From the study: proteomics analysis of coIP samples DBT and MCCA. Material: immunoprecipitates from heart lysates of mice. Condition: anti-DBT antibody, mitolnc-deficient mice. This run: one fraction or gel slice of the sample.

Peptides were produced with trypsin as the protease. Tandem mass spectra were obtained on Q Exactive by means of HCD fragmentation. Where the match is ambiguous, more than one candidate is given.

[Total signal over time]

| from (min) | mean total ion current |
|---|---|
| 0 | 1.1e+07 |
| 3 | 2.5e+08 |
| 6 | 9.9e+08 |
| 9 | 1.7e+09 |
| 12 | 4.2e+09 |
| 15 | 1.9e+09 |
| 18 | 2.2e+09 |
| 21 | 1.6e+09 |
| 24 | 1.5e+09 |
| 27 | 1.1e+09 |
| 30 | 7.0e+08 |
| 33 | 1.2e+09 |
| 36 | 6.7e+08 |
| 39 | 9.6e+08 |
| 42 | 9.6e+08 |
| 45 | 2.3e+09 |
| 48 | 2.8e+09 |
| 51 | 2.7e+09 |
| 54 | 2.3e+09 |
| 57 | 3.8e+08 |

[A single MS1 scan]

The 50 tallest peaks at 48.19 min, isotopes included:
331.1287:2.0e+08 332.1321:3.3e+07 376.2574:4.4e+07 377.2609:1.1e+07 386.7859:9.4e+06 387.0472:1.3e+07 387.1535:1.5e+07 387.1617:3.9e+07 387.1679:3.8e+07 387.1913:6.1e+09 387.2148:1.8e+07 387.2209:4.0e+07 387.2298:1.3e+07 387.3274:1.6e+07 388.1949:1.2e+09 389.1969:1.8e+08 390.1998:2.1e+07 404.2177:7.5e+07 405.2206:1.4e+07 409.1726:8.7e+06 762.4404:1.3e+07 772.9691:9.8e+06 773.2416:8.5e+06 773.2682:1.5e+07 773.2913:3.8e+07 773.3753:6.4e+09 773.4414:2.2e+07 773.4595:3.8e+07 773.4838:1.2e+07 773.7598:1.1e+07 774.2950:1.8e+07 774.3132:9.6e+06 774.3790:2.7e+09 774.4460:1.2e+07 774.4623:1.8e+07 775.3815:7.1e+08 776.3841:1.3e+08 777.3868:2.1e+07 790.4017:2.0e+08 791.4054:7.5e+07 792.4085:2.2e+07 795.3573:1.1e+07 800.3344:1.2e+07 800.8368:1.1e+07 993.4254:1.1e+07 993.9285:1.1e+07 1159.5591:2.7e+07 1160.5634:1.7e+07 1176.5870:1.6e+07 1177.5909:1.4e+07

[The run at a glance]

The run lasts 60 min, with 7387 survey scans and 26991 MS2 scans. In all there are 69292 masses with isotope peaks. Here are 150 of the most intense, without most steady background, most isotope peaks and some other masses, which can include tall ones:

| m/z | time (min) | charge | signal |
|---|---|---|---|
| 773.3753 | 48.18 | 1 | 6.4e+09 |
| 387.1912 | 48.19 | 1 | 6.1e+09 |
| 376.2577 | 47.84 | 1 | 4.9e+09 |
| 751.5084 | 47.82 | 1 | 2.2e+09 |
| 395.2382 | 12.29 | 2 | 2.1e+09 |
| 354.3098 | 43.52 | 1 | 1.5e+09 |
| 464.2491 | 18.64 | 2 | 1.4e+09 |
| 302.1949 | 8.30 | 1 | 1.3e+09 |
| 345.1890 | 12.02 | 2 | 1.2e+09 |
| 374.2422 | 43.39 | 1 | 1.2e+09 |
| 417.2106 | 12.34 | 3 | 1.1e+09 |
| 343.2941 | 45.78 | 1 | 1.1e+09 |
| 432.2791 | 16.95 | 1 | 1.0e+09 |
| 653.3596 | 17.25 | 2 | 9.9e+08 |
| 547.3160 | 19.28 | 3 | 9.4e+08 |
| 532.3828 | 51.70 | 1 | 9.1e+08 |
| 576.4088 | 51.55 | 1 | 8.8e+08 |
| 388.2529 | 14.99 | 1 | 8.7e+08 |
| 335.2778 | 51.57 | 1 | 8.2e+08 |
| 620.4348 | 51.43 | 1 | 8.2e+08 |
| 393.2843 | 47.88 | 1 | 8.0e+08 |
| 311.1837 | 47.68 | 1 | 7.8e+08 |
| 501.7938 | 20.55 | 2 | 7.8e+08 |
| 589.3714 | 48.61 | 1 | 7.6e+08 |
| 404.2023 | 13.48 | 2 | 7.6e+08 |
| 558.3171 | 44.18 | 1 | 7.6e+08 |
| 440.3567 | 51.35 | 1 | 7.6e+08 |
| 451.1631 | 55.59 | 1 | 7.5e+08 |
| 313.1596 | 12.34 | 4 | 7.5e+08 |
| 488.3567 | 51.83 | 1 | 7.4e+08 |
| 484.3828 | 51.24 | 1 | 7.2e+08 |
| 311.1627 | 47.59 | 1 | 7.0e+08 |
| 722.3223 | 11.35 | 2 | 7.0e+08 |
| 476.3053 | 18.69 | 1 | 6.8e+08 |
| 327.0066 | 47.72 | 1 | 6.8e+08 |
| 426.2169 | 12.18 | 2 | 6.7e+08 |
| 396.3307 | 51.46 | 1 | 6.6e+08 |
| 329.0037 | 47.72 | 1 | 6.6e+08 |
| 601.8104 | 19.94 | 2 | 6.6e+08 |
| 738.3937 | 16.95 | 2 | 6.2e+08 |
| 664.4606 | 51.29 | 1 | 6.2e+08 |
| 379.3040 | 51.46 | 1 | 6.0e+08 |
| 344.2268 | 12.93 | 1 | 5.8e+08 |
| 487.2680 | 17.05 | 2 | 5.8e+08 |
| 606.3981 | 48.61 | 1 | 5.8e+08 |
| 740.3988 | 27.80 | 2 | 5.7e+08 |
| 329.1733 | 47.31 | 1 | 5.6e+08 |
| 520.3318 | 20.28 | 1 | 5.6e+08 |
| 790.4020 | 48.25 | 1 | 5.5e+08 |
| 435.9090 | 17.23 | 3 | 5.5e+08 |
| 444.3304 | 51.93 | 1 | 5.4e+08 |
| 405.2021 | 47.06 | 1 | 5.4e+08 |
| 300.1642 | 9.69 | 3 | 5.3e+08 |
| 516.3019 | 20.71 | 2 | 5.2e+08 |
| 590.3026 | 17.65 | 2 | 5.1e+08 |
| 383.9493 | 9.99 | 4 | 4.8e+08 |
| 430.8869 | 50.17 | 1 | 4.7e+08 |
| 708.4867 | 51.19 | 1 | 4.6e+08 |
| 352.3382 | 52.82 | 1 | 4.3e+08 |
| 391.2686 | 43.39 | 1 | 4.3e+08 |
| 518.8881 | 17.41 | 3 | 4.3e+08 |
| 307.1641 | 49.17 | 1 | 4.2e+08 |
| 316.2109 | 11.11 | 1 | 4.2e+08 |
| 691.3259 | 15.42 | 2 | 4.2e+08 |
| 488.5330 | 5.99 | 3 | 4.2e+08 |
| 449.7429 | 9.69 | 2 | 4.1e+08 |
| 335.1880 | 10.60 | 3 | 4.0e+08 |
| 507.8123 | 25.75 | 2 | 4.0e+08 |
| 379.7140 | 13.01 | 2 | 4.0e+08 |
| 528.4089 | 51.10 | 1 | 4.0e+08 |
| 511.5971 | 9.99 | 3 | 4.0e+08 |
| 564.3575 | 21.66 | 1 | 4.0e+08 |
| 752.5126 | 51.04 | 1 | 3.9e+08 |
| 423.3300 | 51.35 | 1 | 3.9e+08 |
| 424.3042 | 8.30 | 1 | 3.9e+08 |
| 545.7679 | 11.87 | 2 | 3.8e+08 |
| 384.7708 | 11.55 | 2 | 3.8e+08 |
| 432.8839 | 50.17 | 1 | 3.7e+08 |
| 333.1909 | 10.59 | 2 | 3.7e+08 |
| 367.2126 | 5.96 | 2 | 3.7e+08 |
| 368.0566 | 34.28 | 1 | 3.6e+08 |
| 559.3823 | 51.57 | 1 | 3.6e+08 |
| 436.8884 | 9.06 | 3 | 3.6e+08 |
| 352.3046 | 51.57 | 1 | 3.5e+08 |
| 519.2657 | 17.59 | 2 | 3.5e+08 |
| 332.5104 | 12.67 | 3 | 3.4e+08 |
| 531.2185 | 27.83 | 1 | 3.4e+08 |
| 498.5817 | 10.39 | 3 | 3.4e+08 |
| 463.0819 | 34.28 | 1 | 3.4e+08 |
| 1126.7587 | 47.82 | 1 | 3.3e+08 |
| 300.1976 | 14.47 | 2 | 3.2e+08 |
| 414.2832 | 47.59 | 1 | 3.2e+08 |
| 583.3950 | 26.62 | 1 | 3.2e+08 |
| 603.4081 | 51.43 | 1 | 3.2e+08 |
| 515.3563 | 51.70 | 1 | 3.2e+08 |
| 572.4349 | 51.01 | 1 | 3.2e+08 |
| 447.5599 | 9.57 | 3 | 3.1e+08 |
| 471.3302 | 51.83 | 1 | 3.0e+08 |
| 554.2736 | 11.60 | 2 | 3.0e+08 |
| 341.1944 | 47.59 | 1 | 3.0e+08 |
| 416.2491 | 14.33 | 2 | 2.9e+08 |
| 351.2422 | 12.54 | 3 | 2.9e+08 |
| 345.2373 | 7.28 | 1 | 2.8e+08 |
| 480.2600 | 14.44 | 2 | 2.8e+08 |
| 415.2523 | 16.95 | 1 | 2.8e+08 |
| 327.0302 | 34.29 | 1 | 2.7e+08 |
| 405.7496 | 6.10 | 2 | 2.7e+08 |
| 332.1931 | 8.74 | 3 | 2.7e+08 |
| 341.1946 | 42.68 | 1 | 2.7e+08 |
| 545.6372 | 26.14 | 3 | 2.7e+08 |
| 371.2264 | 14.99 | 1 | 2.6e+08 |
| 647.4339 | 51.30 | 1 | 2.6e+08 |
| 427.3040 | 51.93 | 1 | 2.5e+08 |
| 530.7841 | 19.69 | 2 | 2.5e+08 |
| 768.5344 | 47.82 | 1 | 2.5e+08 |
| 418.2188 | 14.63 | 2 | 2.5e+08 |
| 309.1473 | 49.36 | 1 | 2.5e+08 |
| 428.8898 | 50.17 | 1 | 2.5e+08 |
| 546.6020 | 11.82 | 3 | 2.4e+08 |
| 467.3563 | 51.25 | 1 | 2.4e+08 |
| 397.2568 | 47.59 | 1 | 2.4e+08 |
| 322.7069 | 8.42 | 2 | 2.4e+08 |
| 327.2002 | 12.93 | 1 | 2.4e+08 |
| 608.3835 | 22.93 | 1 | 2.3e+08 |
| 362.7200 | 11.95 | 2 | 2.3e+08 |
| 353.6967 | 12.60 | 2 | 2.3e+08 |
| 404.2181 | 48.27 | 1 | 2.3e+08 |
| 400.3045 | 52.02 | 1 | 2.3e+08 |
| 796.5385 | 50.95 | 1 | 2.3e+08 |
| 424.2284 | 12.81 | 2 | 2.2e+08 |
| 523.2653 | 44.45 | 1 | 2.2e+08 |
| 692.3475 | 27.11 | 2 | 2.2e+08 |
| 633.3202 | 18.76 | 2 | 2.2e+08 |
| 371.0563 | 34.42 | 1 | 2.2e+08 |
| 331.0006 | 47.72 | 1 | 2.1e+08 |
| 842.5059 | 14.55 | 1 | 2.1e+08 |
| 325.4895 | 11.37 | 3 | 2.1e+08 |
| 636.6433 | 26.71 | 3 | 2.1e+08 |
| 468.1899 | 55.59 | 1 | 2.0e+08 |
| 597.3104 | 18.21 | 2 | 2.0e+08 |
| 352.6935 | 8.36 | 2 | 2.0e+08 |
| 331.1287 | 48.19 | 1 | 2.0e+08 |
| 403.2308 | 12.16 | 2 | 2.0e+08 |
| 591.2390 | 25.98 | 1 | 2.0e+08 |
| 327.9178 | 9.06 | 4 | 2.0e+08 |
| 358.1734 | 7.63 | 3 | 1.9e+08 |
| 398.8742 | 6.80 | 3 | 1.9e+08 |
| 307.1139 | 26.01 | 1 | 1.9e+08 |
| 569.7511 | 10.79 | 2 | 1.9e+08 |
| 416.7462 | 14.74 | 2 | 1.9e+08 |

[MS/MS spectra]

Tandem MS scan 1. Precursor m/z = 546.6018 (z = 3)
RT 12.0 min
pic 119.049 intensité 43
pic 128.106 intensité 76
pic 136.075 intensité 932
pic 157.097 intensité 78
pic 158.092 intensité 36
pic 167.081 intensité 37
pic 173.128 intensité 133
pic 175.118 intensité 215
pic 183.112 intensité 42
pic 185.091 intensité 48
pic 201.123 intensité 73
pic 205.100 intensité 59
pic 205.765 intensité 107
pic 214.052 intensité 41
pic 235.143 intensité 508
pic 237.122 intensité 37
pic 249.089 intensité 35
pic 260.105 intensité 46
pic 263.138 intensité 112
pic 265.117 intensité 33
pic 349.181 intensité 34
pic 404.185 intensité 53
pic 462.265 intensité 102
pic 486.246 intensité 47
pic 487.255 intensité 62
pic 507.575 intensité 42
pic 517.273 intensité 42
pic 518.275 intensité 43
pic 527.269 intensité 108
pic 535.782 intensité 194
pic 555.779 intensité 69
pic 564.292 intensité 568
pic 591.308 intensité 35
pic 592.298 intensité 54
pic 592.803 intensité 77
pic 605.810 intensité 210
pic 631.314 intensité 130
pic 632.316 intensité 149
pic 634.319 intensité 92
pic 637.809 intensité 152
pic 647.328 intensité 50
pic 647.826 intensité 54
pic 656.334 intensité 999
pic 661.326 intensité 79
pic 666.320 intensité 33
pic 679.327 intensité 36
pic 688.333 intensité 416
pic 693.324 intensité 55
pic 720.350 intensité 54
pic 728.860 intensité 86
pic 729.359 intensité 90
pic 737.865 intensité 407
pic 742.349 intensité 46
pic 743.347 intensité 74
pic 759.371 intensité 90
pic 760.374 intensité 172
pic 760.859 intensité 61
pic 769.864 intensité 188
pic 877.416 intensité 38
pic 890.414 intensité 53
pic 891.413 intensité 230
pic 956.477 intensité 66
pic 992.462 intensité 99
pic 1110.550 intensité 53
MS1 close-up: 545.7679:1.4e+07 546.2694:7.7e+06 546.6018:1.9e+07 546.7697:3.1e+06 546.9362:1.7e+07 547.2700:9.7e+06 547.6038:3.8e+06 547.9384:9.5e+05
Fragment assignments: 175.118 (y1 +R) | 349.181 (y3 +SS) | 462.265 (y4 +L) | 591.308 (y5 +E) | 720.350 (y6 +E) | 487.255 (y8++ +PR) | 535.782 (y9++ +P) | 564.292 (y10++ +G) | 637.809 (y11++ +M[+15.9949]) | 688.333 (y12++ +T) | 769.864 (y13++ +Y) | 263.138 (b2 +VY) | 158.092 (y1-NH3) | 956.477 (y8-NH3) | 527.269 (y9-NH3++) | 1110.550 (y10-NH3) | 555.779 (y10-NH3++) | 605.810 (y11-CH4SO++) | 656.334 (y12-CH4SO++) | 679.327 (y12-H2O++) | 737.865 (y13-CH4SO++) | 760.859 (y13-H2O++) | 235.143 (a2) | 173.128 (int. LS-CO) | 183.112 (int. LS-H2O) | 201.123 (int. LS) | 237.122 (int. YT-CO) | 249.089 (int. TM[+15.9949]) | 265.117 (int. YT) | 136.075 (imm. Y)
Best candidate: VYTM[+15.9949]GPPREELSSR
Reliability: 99%
Not ruled out: none found

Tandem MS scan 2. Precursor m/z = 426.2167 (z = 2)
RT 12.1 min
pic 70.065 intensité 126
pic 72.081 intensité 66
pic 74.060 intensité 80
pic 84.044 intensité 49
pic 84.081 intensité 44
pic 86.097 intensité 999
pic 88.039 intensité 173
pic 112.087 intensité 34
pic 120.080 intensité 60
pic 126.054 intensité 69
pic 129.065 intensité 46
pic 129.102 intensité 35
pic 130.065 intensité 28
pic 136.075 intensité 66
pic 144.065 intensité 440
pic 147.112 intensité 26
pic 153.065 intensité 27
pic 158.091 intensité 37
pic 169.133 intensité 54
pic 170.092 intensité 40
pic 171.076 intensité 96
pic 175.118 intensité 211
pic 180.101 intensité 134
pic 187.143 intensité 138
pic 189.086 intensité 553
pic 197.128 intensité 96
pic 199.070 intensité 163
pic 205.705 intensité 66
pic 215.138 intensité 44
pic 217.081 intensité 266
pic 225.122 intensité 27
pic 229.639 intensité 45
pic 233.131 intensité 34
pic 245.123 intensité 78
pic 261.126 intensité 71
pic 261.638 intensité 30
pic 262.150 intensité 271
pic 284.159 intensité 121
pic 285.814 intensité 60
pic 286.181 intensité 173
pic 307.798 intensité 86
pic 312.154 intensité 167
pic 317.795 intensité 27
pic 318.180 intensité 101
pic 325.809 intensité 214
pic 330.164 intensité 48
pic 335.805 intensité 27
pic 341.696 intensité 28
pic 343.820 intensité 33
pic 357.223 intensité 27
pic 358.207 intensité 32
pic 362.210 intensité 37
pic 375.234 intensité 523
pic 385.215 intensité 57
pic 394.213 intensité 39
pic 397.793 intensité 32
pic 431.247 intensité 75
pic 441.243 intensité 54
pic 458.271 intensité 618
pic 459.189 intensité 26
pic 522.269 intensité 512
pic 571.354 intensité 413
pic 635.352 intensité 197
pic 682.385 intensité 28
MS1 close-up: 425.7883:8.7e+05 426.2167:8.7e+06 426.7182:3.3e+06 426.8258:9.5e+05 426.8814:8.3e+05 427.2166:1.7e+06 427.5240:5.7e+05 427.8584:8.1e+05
Fragment assignments: 175.118 (y1 +R) | 262.150 (y2 +S) | 375.234 (y3 +I) | 522.269 (y4 +M[+15.9949]) | 261.638 (y4++) | 635.352 (y5 +L) | 318.180 (y5++) | 217.081 (b2 +DT) | 330.164 (b3 +L) | 158.091 (y1-NH3) | 245.123 (y2-NH3) | 357.223 (y3-H2O) | 358.207 (y3-NH3) | 458.271 (y4-CH4SO) | 229.639 (y4-CH4SO++) | 571.354 (y5-CH4SO) | 286.181 (y5-CH4SO++) | 199.070 (b2-H2O) | 312.154 (b3-H2O) | 459.189 (b4-H2O) | 88.039 (a1) | 189.086 (a2) | 187.143 (int. TL-CO) | 197.128 (int. TL-H2O) | 215.138 (int. TL) | 233.131 (int. LM[+15.9949]-CO) | 261.126 (int. LM[+15.9949]) | 74.060 (imm. T) | 86.097 (imm. L/I) | 112.087 (imm. R-NH3)
Best candidate: DTLM[+15.9949]ISR
Reliability: 99%
Not ruled out: none found

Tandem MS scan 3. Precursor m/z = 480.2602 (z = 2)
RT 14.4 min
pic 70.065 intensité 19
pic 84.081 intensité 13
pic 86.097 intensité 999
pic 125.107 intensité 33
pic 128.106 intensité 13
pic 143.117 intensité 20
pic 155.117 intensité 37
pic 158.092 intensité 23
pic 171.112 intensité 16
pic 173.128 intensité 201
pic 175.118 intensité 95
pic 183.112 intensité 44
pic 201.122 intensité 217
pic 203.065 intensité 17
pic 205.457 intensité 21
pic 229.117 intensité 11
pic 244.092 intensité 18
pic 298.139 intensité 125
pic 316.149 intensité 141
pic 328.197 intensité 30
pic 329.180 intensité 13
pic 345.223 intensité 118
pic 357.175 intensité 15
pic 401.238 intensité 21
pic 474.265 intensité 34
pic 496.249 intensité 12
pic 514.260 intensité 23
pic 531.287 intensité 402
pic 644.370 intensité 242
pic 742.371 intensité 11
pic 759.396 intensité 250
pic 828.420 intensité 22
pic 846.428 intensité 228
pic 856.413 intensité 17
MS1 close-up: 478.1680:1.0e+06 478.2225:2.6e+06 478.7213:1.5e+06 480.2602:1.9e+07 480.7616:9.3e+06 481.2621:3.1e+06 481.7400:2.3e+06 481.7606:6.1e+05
Fragment assignments: 175.118 (y1 +R) | 345.223 (y3 +GI) | 474.265 (y4 +E) | 531.287 (y5 +G) | 644.370 (y6 +I) | 759.396 (y7 +D) | 846.428 (y8 +S) | 201.122 (b2 +LS) | 316.149 (b3 +D) | 158.092 (y1-NH3) | 328.197 (y3-NH3) | 514.260 (y5-NH3) | 742.371 (y7-NH3) | 828.420 (y8-H2O) | 183.112 (b2-H2O) | 298.139 (b3-H2O) | 173.128 (a2) | 143.117 (int. IG-CO) | 171.112 (int. IG) | 203.065 (int. SD) | 229.117 (int. DI) | 244.092 (int. GEG) | 357.175 (int. IGEG) | 86.097 (imm. L/I)
Best candidate: LSDIGEGIR
Reliability: 99%
Not ruled out: none found
Source protein: Lipoamide acyltransferase component of branched-chain alpha-keto acid dehydrogenase complex, mitochondrial (Dbt, P53395)

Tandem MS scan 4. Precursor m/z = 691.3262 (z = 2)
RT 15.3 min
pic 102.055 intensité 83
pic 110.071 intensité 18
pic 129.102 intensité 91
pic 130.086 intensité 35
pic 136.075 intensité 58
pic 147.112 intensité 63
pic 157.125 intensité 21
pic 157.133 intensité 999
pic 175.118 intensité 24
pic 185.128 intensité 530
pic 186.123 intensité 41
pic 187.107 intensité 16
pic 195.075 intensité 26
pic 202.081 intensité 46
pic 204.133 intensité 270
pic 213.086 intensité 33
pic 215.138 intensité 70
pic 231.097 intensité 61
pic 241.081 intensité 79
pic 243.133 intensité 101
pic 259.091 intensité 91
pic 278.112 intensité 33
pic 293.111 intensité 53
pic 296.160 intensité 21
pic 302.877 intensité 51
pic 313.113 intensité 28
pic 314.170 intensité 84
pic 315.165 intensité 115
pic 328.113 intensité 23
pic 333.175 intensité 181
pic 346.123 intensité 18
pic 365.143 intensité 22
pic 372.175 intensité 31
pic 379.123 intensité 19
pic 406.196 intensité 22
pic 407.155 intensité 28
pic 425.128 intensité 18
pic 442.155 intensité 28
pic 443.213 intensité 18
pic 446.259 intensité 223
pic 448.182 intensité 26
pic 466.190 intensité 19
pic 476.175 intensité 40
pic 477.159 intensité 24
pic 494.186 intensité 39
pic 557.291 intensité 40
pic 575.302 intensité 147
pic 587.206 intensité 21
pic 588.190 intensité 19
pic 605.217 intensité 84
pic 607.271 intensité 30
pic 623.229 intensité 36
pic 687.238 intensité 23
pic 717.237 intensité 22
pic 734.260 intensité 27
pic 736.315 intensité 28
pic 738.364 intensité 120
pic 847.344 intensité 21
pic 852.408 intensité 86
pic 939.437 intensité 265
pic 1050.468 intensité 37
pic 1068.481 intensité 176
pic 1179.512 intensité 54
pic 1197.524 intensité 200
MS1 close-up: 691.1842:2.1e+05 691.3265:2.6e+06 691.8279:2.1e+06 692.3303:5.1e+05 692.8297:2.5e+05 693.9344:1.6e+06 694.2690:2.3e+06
Fragment assignments: 147.112 (y1 +K) | 204.133 (y2 +G) | 333.175 (y3 +E) | 446.259 (y4 +L) | 575.302 (y5 +E) | 738.364 (y6 +Y) | 852.408 (y7 +N) | 939.437 (y8 +S) | 1068.481 (y9 +E) | 1197.524 (y10 +E) | 185.128 (b2 +AL) | 314.170 (b3 +E) | 443.213 (b4 +E) | 129.102 (y1-H2O) | 130.086 (y1-NH3) | 186.123 (y2-H2O) | 187.107 (y2-NH3) | 315.165 (y3-H2O) | 557.291 (y5-H2O) | 1050.468 (y9-H2O) | 1179.512 (y10-H2O) | 296.160 (b3-H2O) | 157.133 (a2) | 202.081 (int. SN) | 215.138 (int. LE-CO) | 231.097 (int. EE-CO) | 241.081 (int. EE-H2O) | 243.133 (int. LE) | 259.091 (int. EE) | 278.112 (int. NY) | 293.111 (int. YE) | 328.113 (int. EES-H2O) | 346.123 (int. EES) | 365.143 (int. SNY) | 372.175 (int. LEE) | 406.196 (int. YEL) | 407.155 (int. NYE) | 494.186 (int. ESNY) | 102.055 (imm. E) | 136.075 (imm. Y)
Best candidate: ALEESNYELEGK
Reliability: 99%
Not ruled out: none found
Source protein: Keratin, type I cytoskeletal 10 (KRT10, P13645, Homo sapiens) (or a close relative), a common contaminant

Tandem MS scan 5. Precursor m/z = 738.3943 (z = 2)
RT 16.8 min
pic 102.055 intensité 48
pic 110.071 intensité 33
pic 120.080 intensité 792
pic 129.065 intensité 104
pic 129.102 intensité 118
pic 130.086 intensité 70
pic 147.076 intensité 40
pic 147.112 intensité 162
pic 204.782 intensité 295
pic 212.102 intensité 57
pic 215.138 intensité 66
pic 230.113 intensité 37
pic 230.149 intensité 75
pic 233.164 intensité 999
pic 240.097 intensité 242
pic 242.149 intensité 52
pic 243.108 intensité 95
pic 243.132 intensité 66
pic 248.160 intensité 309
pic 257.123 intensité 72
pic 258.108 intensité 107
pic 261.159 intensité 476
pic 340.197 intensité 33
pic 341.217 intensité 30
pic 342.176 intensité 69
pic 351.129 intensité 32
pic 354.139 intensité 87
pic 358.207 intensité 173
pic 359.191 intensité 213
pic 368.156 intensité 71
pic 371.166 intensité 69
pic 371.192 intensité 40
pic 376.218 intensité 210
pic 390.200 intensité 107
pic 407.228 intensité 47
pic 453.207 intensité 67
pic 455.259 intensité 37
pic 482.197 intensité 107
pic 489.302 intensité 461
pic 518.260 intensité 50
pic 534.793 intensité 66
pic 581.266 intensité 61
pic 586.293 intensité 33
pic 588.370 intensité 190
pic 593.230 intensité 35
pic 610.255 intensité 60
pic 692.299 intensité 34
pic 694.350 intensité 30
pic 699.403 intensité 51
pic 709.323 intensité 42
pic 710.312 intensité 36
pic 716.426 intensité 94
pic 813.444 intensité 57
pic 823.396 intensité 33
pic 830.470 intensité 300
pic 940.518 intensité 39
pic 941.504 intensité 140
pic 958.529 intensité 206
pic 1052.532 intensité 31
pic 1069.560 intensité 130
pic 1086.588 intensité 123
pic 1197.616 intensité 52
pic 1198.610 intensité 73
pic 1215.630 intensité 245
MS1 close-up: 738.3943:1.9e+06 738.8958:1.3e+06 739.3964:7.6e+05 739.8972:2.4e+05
Fragment assignments: 147.112 (y1 +K) | 248.160 (y2 +T) | 376.218 (y3 +Q) | 489.302 (y4 +L) | 588.370 (y5 +V) | 716.426 (y6 +Q) | 830.470 (y7 +N) | 958.529 (y8 +Q) | 1086.588 (y9 +Q) | 1215.630 (y10 +E) | 261.159 (b2 +FL) | 390.200 (b3 +E) | 518.260 (b4 +Q) | 129.102 (y1-H2O) | 130.086 (y1-NH3) | 230.149 (y2-H2O) | 358.207 (y3-H2O) | 359.191 (y3-NH3) | 699.403 (y6-NH3) | 813.444 (y7-NH3) | 407.228 (y7-NH3++) | 940.518 (y8-H2O) | 941.504 (y8-NH3) | 1069.560 (y9-NH3) | 534.793 (y9-H2O++) | 1197.616 (y10-H2O) | 1198.610 (y10-NH3) | 233.164 (a2) | 212.102 (int. QT-H2O) | 215.138 (int. LE-CO) | 230.113 (int. QT) | 240.097 (int. EQ-H2O) | 242.149 (int. LQ) | 243.108 (int. QN) | 243.132 (int. LE) | 257.123 (int. QQ) | 258.108 (int. EQ) | 341.217 (int. QVL) | 342.176 (int. NQV) | 371.166 (int. QQN) | 371.192 (int. LEQ) | 455.259 (int. NQVL) | 102.055 (imm. E) | 120.080 (imm. F)
Best candidate: FLEQQNQVLQTK
Reliability: 99%
Not ruled out: none found
Source protein: Keratin, type II cytoskeletal 2 epidermal (KRT2, P35908, Homo sapiens) (or a close relative), a common contaminant

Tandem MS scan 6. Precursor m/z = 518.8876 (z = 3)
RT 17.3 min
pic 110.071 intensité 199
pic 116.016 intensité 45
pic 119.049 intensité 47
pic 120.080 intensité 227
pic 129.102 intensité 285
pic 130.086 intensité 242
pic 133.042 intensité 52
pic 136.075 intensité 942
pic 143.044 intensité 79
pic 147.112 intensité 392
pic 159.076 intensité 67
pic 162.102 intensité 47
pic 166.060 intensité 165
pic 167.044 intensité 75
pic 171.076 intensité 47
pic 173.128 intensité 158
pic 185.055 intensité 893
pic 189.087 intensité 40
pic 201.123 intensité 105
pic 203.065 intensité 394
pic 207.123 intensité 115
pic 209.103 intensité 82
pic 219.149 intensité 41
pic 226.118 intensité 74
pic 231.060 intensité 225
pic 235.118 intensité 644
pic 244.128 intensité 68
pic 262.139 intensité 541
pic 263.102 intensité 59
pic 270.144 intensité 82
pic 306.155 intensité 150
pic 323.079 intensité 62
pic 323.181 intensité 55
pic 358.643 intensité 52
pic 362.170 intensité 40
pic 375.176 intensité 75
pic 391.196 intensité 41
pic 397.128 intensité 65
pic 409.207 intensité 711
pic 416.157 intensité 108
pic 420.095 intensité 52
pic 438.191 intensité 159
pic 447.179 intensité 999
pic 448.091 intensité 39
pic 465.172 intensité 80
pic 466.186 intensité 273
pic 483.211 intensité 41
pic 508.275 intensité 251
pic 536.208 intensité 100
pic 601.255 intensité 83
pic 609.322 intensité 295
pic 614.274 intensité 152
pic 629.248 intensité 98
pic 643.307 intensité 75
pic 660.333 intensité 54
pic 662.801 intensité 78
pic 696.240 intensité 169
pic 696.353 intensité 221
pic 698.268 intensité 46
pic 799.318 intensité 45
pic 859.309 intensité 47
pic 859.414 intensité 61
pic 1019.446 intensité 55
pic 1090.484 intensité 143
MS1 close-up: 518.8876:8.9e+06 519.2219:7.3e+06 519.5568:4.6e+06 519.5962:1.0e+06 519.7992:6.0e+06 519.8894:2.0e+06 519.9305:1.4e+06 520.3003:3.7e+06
Fragment assignments: 147.112 (y1 +K) | 262.139 (y2 +D) | 409.207 (y3 +F) | 508.275 (y4 +V) | 609.322 (y5 +T) | 696.353 (y6 +S) | 859.414 (y7 +Y) | 1019.446 (y8 +C[+57.0215]) | 1090.484 (y9 +A) | 614.274 (y10++ +H) | 662.801 (y11++ +P) | 231.060 (b2 +DD) | 465.172 (b4 +PH) | 536.208 (b5 +A) | 696.240 (b6 +C[+57.0215]) | 859.309 (b7 +Y) | 129.102 (y1-H2O) | 130.086 (y1-NH3) | 244.128 (y2-H2O) | 391.196 (y3-H2O) | 203.065 (a2) | 171.076 (int. ST-H2O) | 173.128 (int. TV-CO) | 189.087 (int. ST) | 201.123 (int. TV) | 207.123 (int. PH-CO) | 209.103 (int. HA) | 235.118 (int. PH) | 263.102 (int. FD) | 306.155 (int. PHA) | 362.170 (int. VFD) | 466.186 (int. PHAC[+57.0215]) | 629.248 (int. PHAC[+57.0215]Y) | 110.071 (imm. H) | 120.080 (imm. F) | 133.042 (imm. C(cam)) | 136.075 (imm. Y)
Best candidate: DDPHAC[+57.0215]YSTVFDK
Reliability: 99%
Not ruled out: none found
Source protein: Albumin (ALB, P02769, Bos taurus), a common contaminant

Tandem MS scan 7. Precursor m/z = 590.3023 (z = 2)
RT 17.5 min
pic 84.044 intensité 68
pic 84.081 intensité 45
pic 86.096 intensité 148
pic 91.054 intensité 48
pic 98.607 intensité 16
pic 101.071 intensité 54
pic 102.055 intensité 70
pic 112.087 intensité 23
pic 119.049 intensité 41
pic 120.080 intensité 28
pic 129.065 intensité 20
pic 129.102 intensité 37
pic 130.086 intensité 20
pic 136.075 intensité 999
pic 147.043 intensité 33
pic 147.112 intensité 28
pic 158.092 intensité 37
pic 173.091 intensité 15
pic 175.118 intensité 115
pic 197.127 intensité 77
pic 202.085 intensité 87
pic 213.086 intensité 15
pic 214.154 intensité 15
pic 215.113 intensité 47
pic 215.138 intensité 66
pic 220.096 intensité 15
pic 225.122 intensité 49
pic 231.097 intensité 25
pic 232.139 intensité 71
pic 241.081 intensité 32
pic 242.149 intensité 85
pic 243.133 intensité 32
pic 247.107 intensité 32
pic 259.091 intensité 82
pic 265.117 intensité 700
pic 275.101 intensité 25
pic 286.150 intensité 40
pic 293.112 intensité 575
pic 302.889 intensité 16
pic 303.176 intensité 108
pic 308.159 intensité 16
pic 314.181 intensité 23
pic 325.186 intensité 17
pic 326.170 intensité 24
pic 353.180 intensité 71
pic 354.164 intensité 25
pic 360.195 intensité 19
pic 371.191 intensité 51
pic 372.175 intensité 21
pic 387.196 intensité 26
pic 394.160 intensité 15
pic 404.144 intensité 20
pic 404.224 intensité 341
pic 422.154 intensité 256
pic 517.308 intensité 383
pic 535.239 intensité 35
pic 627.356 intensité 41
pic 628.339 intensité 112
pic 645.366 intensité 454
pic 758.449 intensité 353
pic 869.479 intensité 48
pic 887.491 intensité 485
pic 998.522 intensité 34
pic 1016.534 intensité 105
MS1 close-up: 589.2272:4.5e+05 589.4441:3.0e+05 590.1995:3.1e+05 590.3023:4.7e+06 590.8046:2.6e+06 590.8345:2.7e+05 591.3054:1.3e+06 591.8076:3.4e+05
Fragment assignments: 175.118 (y1 +R) | 232.139 (y2 +G) | 303.176 (y3 +A) | 404.224 (y4 +T) | 517.308 (y5 +I) | 645.366 (y6 +Q) | 758.449 (y7 +L) | 887.491 (y8 +E) | 1016.534 (y9 +E) | 293.112 (b2 +YE) | 422.154 (b3 +E) | 535.239 (b4 +L) | 158.092 (y1-NH3) | 215.113 (y2-NH3) | 286.150 (y3-NH3) | 387.196 (y4-NH3) | 627.356 (y6-H2O) | 628.339 (y6-NH3) | 314.181 (y6-H2O++) | 869.479 (y8-H2O) | 998.522 (y9-H2O) | 275.101 (b2-H2O) | 404.144 (b3-H2O) | 265.117 (a2) | 394.160 (a3) | 129.065 (int. AG) | 173.091 (int. TA) | 197.127 (int. IT-H2O) | 214.154 (int. LQ-CO) | 215.138 (int. IT) | 225.122 (int. EL-H2O) | 231.097 (int. EE-CO) | 241.081 (int. EE-H2O) | 242.149 (int. LQ) | 243.133 (int. EL) | 259.091 (int. EE) | 353.180 (int. ELQ-H2O) | 354.164 (int. EEL-H2O) | 371.191 (int. ELQ) | 372.175 (int. EEL) | 84.044 (imm. E-H2O) | 86.096 (imm. L/I) | 101.071 (imm. Q) | 102.055 (imm. E) | 112.087 (imm. R-NH3) | 136.075 (imm. Y)
Best candidate: YEELQITAGR
Reliability: 99%
Not ruled out: none found
Source protein: Keratin, type II cytoskeletal 1 (KRT1, P04264, Homo sapiens) (or a close relative), a common contaminant

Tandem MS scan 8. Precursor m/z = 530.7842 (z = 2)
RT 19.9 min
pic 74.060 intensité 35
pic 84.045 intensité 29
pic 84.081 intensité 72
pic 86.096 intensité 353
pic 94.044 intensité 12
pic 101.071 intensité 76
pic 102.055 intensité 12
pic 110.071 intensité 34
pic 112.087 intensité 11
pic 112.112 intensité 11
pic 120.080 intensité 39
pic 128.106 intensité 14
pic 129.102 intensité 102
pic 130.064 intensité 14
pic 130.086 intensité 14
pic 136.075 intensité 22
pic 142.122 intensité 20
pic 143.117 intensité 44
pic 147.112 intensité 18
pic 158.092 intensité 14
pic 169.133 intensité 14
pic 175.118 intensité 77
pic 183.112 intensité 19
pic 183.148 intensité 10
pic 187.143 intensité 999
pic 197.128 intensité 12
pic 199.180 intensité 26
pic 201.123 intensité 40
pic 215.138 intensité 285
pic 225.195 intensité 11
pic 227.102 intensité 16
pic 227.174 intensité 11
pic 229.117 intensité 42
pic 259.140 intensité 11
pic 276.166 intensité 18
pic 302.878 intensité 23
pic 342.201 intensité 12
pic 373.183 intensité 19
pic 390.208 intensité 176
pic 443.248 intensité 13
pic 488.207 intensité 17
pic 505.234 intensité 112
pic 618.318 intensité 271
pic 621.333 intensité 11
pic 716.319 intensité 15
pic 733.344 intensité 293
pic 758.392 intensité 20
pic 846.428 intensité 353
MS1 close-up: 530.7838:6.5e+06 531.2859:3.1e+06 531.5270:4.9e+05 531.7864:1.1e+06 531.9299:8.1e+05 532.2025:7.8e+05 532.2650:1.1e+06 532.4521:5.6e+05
Fragment assignments: 175.118 (y1 +R) | 276.166 (y2 +T) | 390.208 (y3 +N) | 505.234 (y4 +D) | 618.318 (y5 +I) | 733.344 (y6 +D) | 846.428 (y7 +L) | 215.138 (b2 +TL) | 443.248 (b4 +LD) | 158.092 (y1-NH3) | 259.140 (y2-NH3) | 373.183 (y3-NH3) | 488.207 (y4-NH3) | 716.319 (y6-NH3) | 197.128 (b2-H2O) | 74.060 (a1) | 187.143 (a2) | 199.180 (int. LL-CO) | 201.123 (int. LD-CO) | 227.174 (int. LL) | 229.117 (int. LD) | 342.201 (int. LLD) | 86.096 (imm. L/I) | 112.087 (imm. R-NH3)
Best candidate: TLLDIDNTR
Reliability: 99%
Not ruled out: none found
Source protein: Keratin, type I cytoskeletal 9 (KRT9, P35527, Homo sapiens) (or a close relative), a common contaminant

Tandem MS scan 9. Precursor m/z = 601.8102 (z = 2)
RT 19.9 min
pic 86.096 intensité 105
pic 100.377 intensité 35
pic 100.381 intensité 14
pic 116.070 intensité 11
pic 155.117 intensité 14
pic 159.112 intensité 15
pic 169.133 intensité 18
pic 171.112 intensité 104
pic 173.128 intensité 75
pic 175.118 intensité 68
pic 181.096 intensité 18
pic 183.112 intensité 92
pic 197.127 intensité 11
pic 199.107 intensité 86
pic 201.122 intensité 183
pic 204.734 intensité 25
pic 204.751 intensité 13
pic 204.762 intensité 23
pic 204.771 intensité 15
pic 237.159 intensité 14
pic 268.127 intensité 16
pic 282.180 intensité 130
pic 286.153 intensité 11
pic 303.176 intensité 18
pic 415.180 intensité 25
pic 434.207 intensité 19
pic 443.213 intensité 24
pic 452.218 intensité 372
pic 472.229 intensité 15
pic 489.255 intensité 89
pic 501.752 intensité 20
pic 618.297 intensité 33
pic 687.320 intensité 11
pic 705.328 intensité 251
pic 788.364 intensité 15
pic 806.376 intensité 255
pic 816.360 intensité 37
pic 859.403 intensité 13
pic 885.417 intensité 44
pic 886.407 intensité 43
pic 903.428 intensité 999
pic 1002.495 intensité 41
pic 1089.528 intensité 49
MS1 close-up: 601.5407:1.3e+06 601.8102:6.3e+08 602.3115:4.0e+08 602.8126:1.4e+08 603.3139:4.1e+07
Fragment assignments: 175.118 (y1 +R) | 303.176 (y2 +Q) | 489.255 (y3 +W) | 618.297 (y4 +E) | 705.328 (y5 +S) | 806.376 (y6 +T) | 903.428 (y7 +P) | 452.218 (y7++) | 1002.495 (y8 +V) | 501.752 (y8++) | 1089.528 (y9 +S) | 201.122 (b2 +LS) | 286.153 (y2-NH3) | 472.229 (y3-NH3) | 687.320 (y5-H2O) | 788.364 (y6-H2O) | 885.417 (y7-H2O) | 886.407 (y7-NH3) | 443.213 (y7-H2O++) | 183.112 (b2-H2O) | 282.180 (b3-H2O) | 173.128 (a2) | 169.133 (int. VP-CO) | 171.112 (int. PT-CO) | 181.096 (int. PT-H2O) | 197.127 (int. VP) | 199.107 (int. PT) | 415.180 (int. PTSE) | 86.096 (imm. L/I)
Best candidate: LSVPTSEWQR
Reliability: 99%
Not ruled out: none found

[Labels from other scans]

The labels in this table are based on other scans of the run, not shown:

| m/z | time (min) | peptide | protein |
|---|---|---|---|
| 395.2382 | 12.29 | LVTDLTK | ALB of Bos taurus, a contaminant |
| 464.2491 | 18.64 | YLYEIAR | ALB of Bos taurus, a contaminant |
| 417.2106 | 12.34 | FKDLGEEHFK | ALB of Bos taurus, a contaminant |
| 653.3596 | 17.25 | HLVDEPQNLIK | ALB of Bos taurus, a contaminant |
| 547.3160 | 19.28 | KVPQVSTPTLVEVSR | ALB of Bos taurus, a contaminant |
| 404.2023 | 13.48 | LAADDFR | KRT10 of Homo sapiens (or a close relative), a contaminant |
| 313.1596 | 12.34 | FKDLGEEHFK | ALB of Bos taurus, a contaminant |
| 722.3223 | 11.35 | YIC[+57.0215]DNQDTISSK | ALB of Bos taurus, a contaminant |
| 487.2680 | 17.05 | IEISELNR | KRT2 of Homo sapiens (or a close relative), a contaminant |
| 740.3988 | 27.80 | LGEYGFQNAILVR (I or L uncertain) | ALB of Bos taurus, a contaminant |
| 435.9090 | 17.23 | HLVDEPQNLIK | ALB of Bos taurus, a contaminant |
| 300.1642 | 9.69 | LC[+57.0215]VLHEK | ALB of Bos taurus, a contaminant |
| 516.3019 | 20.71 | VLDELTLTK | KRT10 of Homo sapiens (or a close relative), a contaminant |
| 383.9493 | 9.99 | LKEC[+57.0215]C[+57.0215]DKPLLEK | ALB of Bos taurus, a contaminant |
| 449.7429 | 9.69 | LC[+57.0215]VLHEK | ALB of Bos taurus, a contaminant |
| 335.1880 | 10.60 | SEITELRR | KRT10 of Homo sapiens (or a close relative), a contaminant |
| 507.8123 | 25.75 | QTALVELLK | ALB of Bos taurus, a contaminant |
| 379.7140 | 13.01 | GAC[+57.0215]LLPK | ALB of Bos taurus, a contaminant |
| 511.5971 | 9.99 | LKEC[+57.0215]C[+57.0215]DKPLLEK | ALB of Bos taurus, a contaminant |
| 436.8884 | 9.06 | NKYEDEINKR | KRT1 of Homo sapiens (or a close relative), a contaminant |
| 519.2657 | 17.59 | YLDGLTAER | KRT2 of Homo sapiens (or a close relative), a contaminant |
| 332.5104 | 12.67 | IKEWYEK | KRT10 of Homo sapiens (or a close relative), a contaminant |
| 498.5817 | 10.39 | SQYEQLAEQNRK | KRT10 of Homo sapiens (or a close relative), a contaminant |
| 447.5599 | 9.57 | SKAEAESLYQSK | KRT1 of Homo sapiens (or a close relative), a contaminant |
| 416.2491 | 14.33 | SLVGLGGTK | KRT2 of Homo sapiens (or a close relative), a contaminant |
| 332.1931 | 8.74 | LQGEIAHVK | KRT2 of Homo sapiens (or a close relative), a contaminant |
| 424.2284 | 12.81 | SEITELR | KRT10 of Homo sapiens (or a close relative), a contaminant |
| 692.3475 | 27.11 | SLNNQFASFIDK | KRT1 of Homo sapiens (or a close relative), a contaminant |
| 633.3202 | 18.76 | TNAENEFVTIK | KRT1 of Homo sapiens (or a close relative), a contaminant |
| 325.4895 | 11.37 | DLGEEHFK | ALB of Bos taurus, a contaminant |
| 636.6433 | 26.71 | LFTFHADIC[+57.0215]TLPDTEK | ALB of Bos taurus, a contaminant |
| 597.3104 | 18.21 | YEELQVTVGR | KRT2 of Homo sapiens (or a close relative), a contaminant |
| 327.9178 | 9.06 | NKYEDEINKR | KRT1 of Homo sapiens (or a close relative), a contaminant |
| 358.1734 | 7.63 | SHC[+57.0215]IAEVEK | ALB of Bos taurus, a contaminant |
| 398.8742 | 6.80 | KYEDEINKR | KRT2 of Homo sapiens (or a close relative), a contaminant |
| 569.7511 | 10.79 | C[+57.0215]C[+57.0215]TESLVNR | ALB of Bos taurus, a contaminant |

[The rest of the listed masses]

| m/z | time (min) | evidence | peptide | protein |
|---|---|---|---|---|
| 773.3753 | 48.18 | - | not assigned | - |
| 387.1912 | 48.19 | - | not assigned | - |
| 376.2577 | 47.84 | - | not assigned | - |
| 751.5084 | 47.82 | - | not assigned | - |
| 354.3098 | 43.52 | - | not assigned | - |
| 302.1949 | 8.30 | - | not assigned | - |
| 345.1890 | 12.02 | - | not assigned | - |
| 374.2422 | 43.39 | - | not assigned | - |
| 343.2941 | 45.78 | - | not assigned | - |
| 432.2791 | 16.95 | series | likely an ethoxylated polymer, in a series 44.026 Da apart in neutral mass | - |
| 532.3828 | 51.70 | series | likely an ethoxylated polymer, in a series 44.026 Da apart in neutral mass | - |
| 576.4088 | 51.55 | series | likely an ethoxylated polymer, in a series 44.026 Da apart in neutral mass | - |
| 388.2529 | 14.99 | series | likely an ethoxylated polymer, in a series 44.026 Da apart in neutral mass | - |
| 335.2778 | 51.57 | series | likely an ethoxylated polymer, in a series 44.026 Da apart in neutral mass | - |
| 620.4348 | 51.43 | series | likely an ethoxylated polymer, in a series 44.026 Da apart in neutral mass | - |
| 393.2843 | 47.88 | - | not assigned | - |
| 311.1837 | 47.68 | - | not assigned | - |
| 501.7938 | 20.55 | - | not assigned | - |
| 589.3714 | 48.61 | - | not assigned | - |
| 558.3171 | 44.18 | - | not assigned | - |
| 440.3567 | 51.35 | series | likely an ethoxylated polymer, in a series 44.026 Da apart in neutral mass | - |
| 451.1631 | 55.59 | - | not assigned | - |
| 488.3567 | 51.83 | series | likely an ethoxylated polymer, in a series 44.026 Da apart in neutral mass | - |
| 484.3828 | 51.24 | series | likely an ethoxylated polymer, in a series 44.026 Da apart in neutral mass | - |
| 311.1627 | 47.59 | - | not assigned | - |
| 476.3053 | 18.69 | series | likely an ethoxylated polymer, in a series 44.026 Da apart in neutral mass | - |
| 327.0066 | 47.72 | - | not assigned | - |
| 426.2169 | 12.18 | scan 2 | DTLM[+15.9949]ISR | - |
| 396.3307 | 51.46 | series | likely an ethoxylated polymer, in a series 44.026 Da apart in neutral mass | - |
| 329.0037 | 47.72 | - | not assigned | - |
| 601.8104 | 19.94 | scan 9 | LSVPTSEWQR | - |
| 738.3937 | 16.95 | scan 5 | FLEQQNQVLQTK | KRT2 of Homo sapiens (or a close relative), a contaminant |
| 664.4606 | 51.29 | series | likely an ethoxylated polymer, in a series 44.026 Da apart in neutral mass | - |
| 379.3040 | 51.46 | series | likely an ethoxylated polymer, in a series 44.026 Da apart in neutral mass | - |
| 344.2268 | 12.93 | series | likely an ethoxylated polymer, in a series 44.026 Da apart in neutral mass | - |
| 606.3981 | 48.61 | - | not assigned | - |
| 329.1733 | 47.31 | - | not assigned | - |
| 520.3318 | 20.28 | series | likely an ethoxylated polymer, in a series 44.026 Da apart in neutral mass | - |
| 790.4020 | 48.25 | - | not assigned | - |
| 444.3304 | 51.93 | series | likely an ethoxylated polymer, in a series 44.026 Da apart in neutral mass | - |
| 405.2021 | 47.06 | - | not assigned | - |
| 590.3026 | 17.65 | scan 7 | YEELQITAGR | KRT1 of Homo sapiens (or a close relative), a contaminant |
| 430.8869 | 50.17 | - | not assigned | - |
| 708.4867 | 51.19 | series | likely an ethoxylated polymer, in a series 44.026 Da apart in neutral mass | - |
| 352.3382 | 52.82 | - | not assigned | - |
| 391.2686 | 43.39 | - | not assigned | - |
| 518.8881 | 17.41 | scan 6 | DDPHAC[+57.0215]YSTVFDK | ALB of Bos taurus, a contaminant |
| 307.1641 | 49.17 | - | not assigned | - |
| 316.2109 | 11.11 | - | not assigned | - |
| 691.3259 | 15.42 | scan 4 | ALEESNYELEGK | KRT10 of Homo sapiens (or a close relative), a contaminant |
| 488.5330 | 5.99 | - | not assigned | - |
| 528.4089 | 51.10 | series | likely an ethoxylated polymer, in a series 44.026 Da apart in neutral mass | - |
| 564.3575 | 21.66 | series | likely an ethoxylated polymer, in a series 44.026 Da apart in neutral mass | - |
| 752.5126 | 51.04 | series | likely an ethoxylated polymer, in a series 44.026 Da apart in neutral mass | - |
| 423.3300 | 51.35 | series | likely an ethoxylated polymer, in a series 44.026 Da apart in neutral mass | - |
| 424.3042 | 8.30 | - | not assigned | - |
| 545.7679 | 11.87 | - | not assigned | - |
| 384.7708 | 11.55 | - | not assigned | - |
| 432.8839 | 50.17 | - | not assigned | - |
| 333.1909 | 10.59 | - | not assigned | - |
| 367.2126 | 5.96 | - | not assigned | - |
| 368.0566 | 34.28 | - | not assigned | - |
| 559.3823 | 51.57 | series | likely an ethoxylated polymer, in a series 44.026 Da apart in neutral mass | - |
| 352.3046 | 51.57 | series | likely an ethoxylated polymer, in a series 44.026 Da apart in neutral mass | - |
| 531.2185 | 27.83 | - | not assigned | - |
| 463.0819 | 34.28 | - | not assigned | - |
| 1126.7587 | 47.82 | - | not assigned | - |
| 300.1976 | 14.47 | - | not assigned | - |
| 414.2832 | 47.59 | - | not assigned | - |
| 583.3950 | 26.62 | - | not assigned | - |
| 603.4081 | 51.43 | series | likely an ethoxylated polymer, in a series 44.026 Da apart in neutral mass | - |
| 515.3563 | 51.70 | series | likely an ethoxylated polymer, in a series 44.026 Da apart in neutral mass | - |
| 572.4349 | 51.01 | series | likely an ethoxylated polymer, in a series 44.026 Da apart in neutral mass | - |
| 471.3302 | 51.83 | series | likely an ethoxylated polymer, in a series 44.026 Da apart in neutral mass | - |
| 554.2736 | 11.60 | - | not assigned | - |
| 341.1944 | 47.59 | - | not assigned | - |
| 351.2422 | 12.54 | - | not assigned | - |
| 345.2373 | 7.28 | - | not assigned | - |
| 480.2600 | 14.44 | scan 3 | LSDIGEGIR | Dbt |
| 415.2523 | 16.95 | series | likely an ethoxylated polymer, in a series 44.026 Da apart in neutral mass | - |
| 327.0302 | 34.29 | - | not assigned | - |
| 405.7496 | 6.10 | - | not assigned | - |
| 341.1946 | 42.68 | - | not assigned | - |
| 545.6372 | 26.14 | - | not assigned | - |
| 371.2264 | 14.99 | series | likely an ethoxylated polymer, in a series 44.026 Da apart in neutral mass | - |
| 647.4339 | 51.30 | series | likely an ethoxylated polymer, in a series 44.026 Da apart in neutral mass | - |
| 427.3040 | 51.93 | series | likely an ethoxylated polymer, in a series 44.026 Da apart in neutral mass | - |
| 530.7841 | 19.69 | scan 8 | TLLDIDNTR | KRT9 of Homo sapiens (or a close relative), a contaminant |
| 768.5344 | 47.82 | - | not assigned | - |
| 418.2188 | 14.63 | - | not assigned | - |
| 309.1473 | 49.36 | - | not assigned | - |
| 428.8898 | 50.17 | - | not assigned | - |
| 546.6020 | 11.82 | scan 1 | VYTM[+15.9949]GPPREELSSR | - |
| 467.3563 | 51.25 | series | likely an ethoxylated polymer, in a series 44.026 Da apart in neutral mass | - |
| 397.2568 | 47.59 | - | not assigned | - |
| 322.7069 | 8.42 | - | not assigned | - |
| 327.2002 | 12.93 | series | likely an ethoxylated polymer, in a series 44.026 Da apart in neutral mass | - |
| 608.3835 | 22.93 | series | likely an ethoxylated polymer, in a series 44.026 Da apart in neutral mass | - |
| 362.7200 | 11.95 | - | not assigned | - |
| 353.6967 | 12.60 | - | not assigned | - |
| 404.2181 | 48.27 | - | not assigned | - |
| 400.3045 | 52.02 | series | likely an ethoxylated polymer, in a series 44.026 Da apart in neutral mass | - |
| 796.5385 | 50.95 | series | likely an ethoxylated polymer, in a series 44.026 Da apart in neutral mass | - |
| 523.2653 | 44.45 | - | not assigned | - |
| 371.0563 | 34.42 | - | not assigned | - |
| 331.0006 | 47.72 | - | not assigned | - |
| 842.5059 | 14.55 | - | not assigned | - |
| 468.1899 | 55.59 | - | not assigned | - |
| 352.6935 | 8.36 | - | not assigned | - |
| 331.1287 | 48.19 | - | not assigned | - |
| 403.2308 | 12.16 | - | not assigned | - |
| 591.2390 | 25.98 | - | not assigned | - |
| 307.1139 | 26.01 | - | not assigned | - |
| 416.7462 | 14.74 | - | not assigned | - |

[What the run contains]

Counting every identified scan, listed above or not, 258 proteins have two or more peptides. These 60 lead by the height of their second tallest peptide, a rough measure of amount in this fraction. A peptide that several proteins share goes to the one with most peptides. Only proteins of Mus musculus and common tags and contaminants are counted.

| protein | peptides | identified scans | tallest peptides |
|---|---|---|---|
| Albumin (ALB, P02769, Bos taurus), a common contaminant | 109 | 581 | 2.1e+09 1.4e+09 1.4e+09 |
| Keratin, type II cytoskeletal 2 epidermal (KRT2, P35908, Homo sapiens), a common contaminant | 66 | 201 | 6.2e+08 5.8e+08 4.3e+08 |
| Keratin, type I cytoskeletal 10 (KRT10, P13645, Homo sapiens), a common contaminant | 44 | 164 | 7.6e+08 5.2e+08 4.2e+08 |
| Keratin, type II cytoskeletal 1 (KRT1, P04264, Homo sapiens), a common contaminant | 48 | 224 | 5.8e+08 5.1e+08 5.1e+08 |
| Keratin, type I cytoskeletal 9 (KRT9, P35527, Homo sapiens), a common contaminant | 42 | 115 | 1.0e+09 2.5e+08 1.4e+08 |
| Lipoamide acyltransferase component of branched-chain alpha-keto acid dehydrogenase complex, mitochondrial (Dbt, P53395) | 33 | 117 | 2.8e+08 1.4e+08 1.4e+08 |
| ATP-dependent RNA helicase A (Dhx9, O70133) | 73 | 221 | 1.6e+08 1.3e+08 1.2e+08 |
| Myosin-6 (Myh6, Q02566) | 142 | 319 | 9.6e+07 8.4e+07 8.3e+07 |
| Trypsin (P00761, Sus scrofa), a common contaminant | 8 | 72 | 5.5e+09 8.2e+07 2.0e+07 |
| ATP synthase F(1) complex subunit alpha, mitochondrial (Atp5f1a, Q03265) | 34 | 64 | 9.3e+07 8.0e+07 6.5e+07 |
| ADP/ATP translocase 1 (Slc25a4, P48962) | 23 | 45 | 1.6e+08 7.9e+07 5.7e+07 |
| Glycogen debranching enzyme (Agl, F8VPN4) | 99 | 185 | 7.2e+07 6.1e+07 5.7e+07 |
| Keratin, type II cytoskeletal 5 (KRT5, P13647, Homo sapiens), a common contaminant | 32 | 47 | 5.7e+07 5.3e+07 4.4e+07 |
| Sarcoplasmic/endoplasmic reticulum calcium ATPase 2 (Atp2a2, O55143) | 52 | 119 | 6.2e+07 5.2e+07 5.1e+07 |
| Keratin, type I cytoskeletal 14 (KRT14, P02533, Homo sapiens), a common contaminant | 29 | 54 | 6.9e+07 5.0e+07 4.0e+07 |
| Trifunctional enzyme subunit alpha, mitochondrial (Hadha, Q8BMS1) | 26 | 41 | 3.0e+07 2.7e+07 2.5e+07 |
| Collagen, type VI, alpha 3 (Col6a3, J3QQ16) | 79 | 114 | 2.6e+07 2.6e+07 2.5e+07 |
| Isocitrate dehydrogenase [NADP], mitochondrial (Idh2, P54071) | 20 | 34 | 3.3e+07 2.6e+07 2.3e+07 |
| Actin, alpha cardiac muscle 1 (Actc1, P68033) (or a close relative) | 16 | 28 | 3.8e+07 2.6e+07 1.6e+07 |
| Albumin (ALB, P02768, Homo sapiens), a common contaminant | 8 | 14 | 2.5e+07 2.2e+07 1.7e+07 |
| ATP synthase F(1) complex catalytic subunit beta, mitochondrial (Atp5f1b, P56480) | 19 | 45 | 3.1e+07 2.1e+07 1.6e+07 |
| Sarcalumenin (Srl, Q7TQ48) | 19 | 30 | 3.2e+07 2.1e+07 1.5e+07 |
| Keratin, type II cytoskeletal 6A (KRT6A, P02538, Homo sapiens), a common contaminant | 24 | 28 | 2.2e+07 2.0e+07 1.9e+07 |
| Collagen alpha-2(VI) chain (Col6a2, Q02788) | 18 | 25 | 2.0e+07 2.0e+07 2.0e+07 |
| Keratin, type I cytoskeletal 16 (KRT16, P08779, Homo sapiens), a common contaminant | 18 | 31 | 2.2e+07 1.9e+07 1.2e+07 |
| Heterogeneous nuclear ribonucleoprotein U (Hnrnpu, Q8VEK3) | 22 | 28 | 1.8e+07 1.7e+07 1.6e+07 |
| Collagen alpha-1(VI) chain (Col6a1, Q04857) | 17 | 28 | 2.2e+07 1.7e+07 1.6e+07 |
| Heterogeneous nuclear ribonucleoprotein L (Hnrnpl, Q8R081) | 16 | 30 | 1.7e+07 1.6e+07 1.3e+07 |
| 3-ketoacyl-CoA thiolase, mitochondrial (Acaa2, Q8BWT1) | 16 | 22 | 1.7e+07 1.6e+07 1.3e+07 |
| Myosin-binding protein C, cardiac-type (Mybpc3, O70468) | 55 | 83 | 2.5e+07 1.5e+07 1.5e+07 |
| Myomesin 2 (Myom2, Q14BI5) | 54 | 72 | 1.6e+07 1.4e+07 1.1e+07 |
| Hornerin (HRNR, Q86YZ3, Homo sapiens), a common contaminant | 14 | 20 | 2.8e+07 1.4e+07 3.6e+06 |
| 2-oxoisovalerate dehydrogenase subunit alpha, mitochondrial (Bckdha, P50136) | 16 | 26 | 1.4e+07 1.2e+07 6.8e+06 |
| Nidogen-1 (Nid1, P10493) | 28 | 39 | 1.4e+07 1.1e+07 8.7e+06 |
| Laminin subunit beta-2 (Lamb2, Q61292) | 41 | 50 | 1.3e+07 1.0e+07 8.5e+06 |
| Myomesin-1 (Myom1, Q62234) | 41 | 47 | 1.3e+07 1.0e+07 1.0e+07 |
| Glycogen phosphorylase, brain form (Pygb, Q8CI94) | 18 | 20 | 9.9e+06 9.6e+06 7.9e+06 |
| trypsin (Try10, Q792Z1) | 3 | 6 | 1.4e+07 9.6e+06 3.6e+06 |
| Glyceraldehyde-3-phosphate dehydrogenase (Gapdh, P16858) | 11 | 16 | 1.5e+07 9.2e+06 4.1e+06 |
| ATP synthase F(1) complex subunit gamma, mitochondrial (Atp5f1c, Q91VR2) | 9 | 13 | 8.8e+06 8.8e+06 6.0e+06 |
| Alpha-1-antiproteinase (SERPINA1, P34955, Bos taurus), a common contaminant | 10 | 11 | 1.1e+07 8.7e+06 5.5e+06 |
| Trifunctional enzyme subunit beta, mitochondrial (Hadhb, Q99JY0) | 11 | 13 | 1.2e+07 8.6e+06 4.7e+06 |
| Beta-casein (CSN2, P02666, Bos taurus), a common contaminant | 3 | 3 | 1.2e+07 8.5e+06 2.3e+06 |
| Laminin subunit gamma-1 (Lamc1, P02468) | 32 | 35 | 1.1e+07 8.4e+06 6.9e+06 |
| Medium-chain specific acyl-CoA dehydrogenase, mitochondrial (Acadm, P45952) | 13 | 13 | 1.4e+07 8.3e+06 8.0e+06 |
| von Willebrand factor A domain-containing protein 8 (Vwa8, Q8CC88) | 50 | 55 | 9.0e+06 8.0e+06 7.2e+06 |
| ATP-dependent 6-phosphofructokinase, muscle type (Pfkm, P47857) | 15 | 20 | 9.0e+06 7.9e+06 5.4e+06 |
| NAD(P) transhydrogenase, mitochondrial (Nnt, Q61941) | 15 | 17 | 8.5e+06 7.9e+06 6.1e+06 |
| Elongation factor Tu, mitochondrial (Tufm, Q8BFR5) | 11 | 12 | 9.3e+06 7.9e+06 4.4e+06 |
| Stress-70 protein, mitochondrial (Hspa9, P38647) | 19 | 23 | 7.8e+06 7.6e+06 6.9e+06 |
| MKIAA0079 protein (Sec24c, Q80U83) | 24 | 27 | 8.5e+06 7.5e+06 7.4e+06 |
| Serotransferrin (TF, Q29443, Bos taurus), a common contaminant | 23 | 27 | 1.3e+07 7.5e+06 7.4e+06 |
| Keratin, type I cytoskeletal 17 (Krt17, Q9QWL7), a common contaminant | 8 | 11 | 8.3e+06 7.4e+06 4.5e+06 |
| Ubiquitin-ribosomal protein eS31 fusion protein (Rps27a, P62983) (or a close relative) | 3 | 3 | 7.5e+06 7.0e+06 4.7e+06 |
| Pregnancy zone protein (Pzp, Q61838) | 25 | 29 | 9.0e+06 6.9e+06 6.1e+06 |
| Heat shock protein 75 kDa, mitochondrial (Trap1, Q9CQN1) | 24 | 27 | 7.9e+06 6.9e+06 6.0e+06 |
| Isocitrate dehydrogenase [NAD] subunit, mitochondrial (Idh3b, Q91VA7) | 6 | 7 | 7.7e+06 6.7e+06 4.9e+06 |
| Carnitine O-palmitoyltransferase 1, muscle isoform (Cpt1b, Q924X2) | 16 | 21 | 7.1e+06 6.6e+06 5.6e+06 |
| Glycogen phosphorylase, muscle form (Pygm, Q9WUB3) | 27 | 31 | 1.7e+07 6.4e+06 6.1e+06 |
| Regulator of nonsense transcripts 1 (Upf1, Q9EPU0) | 29 | 36 | 7.6e+06 5.9e+06 5.5e+06 |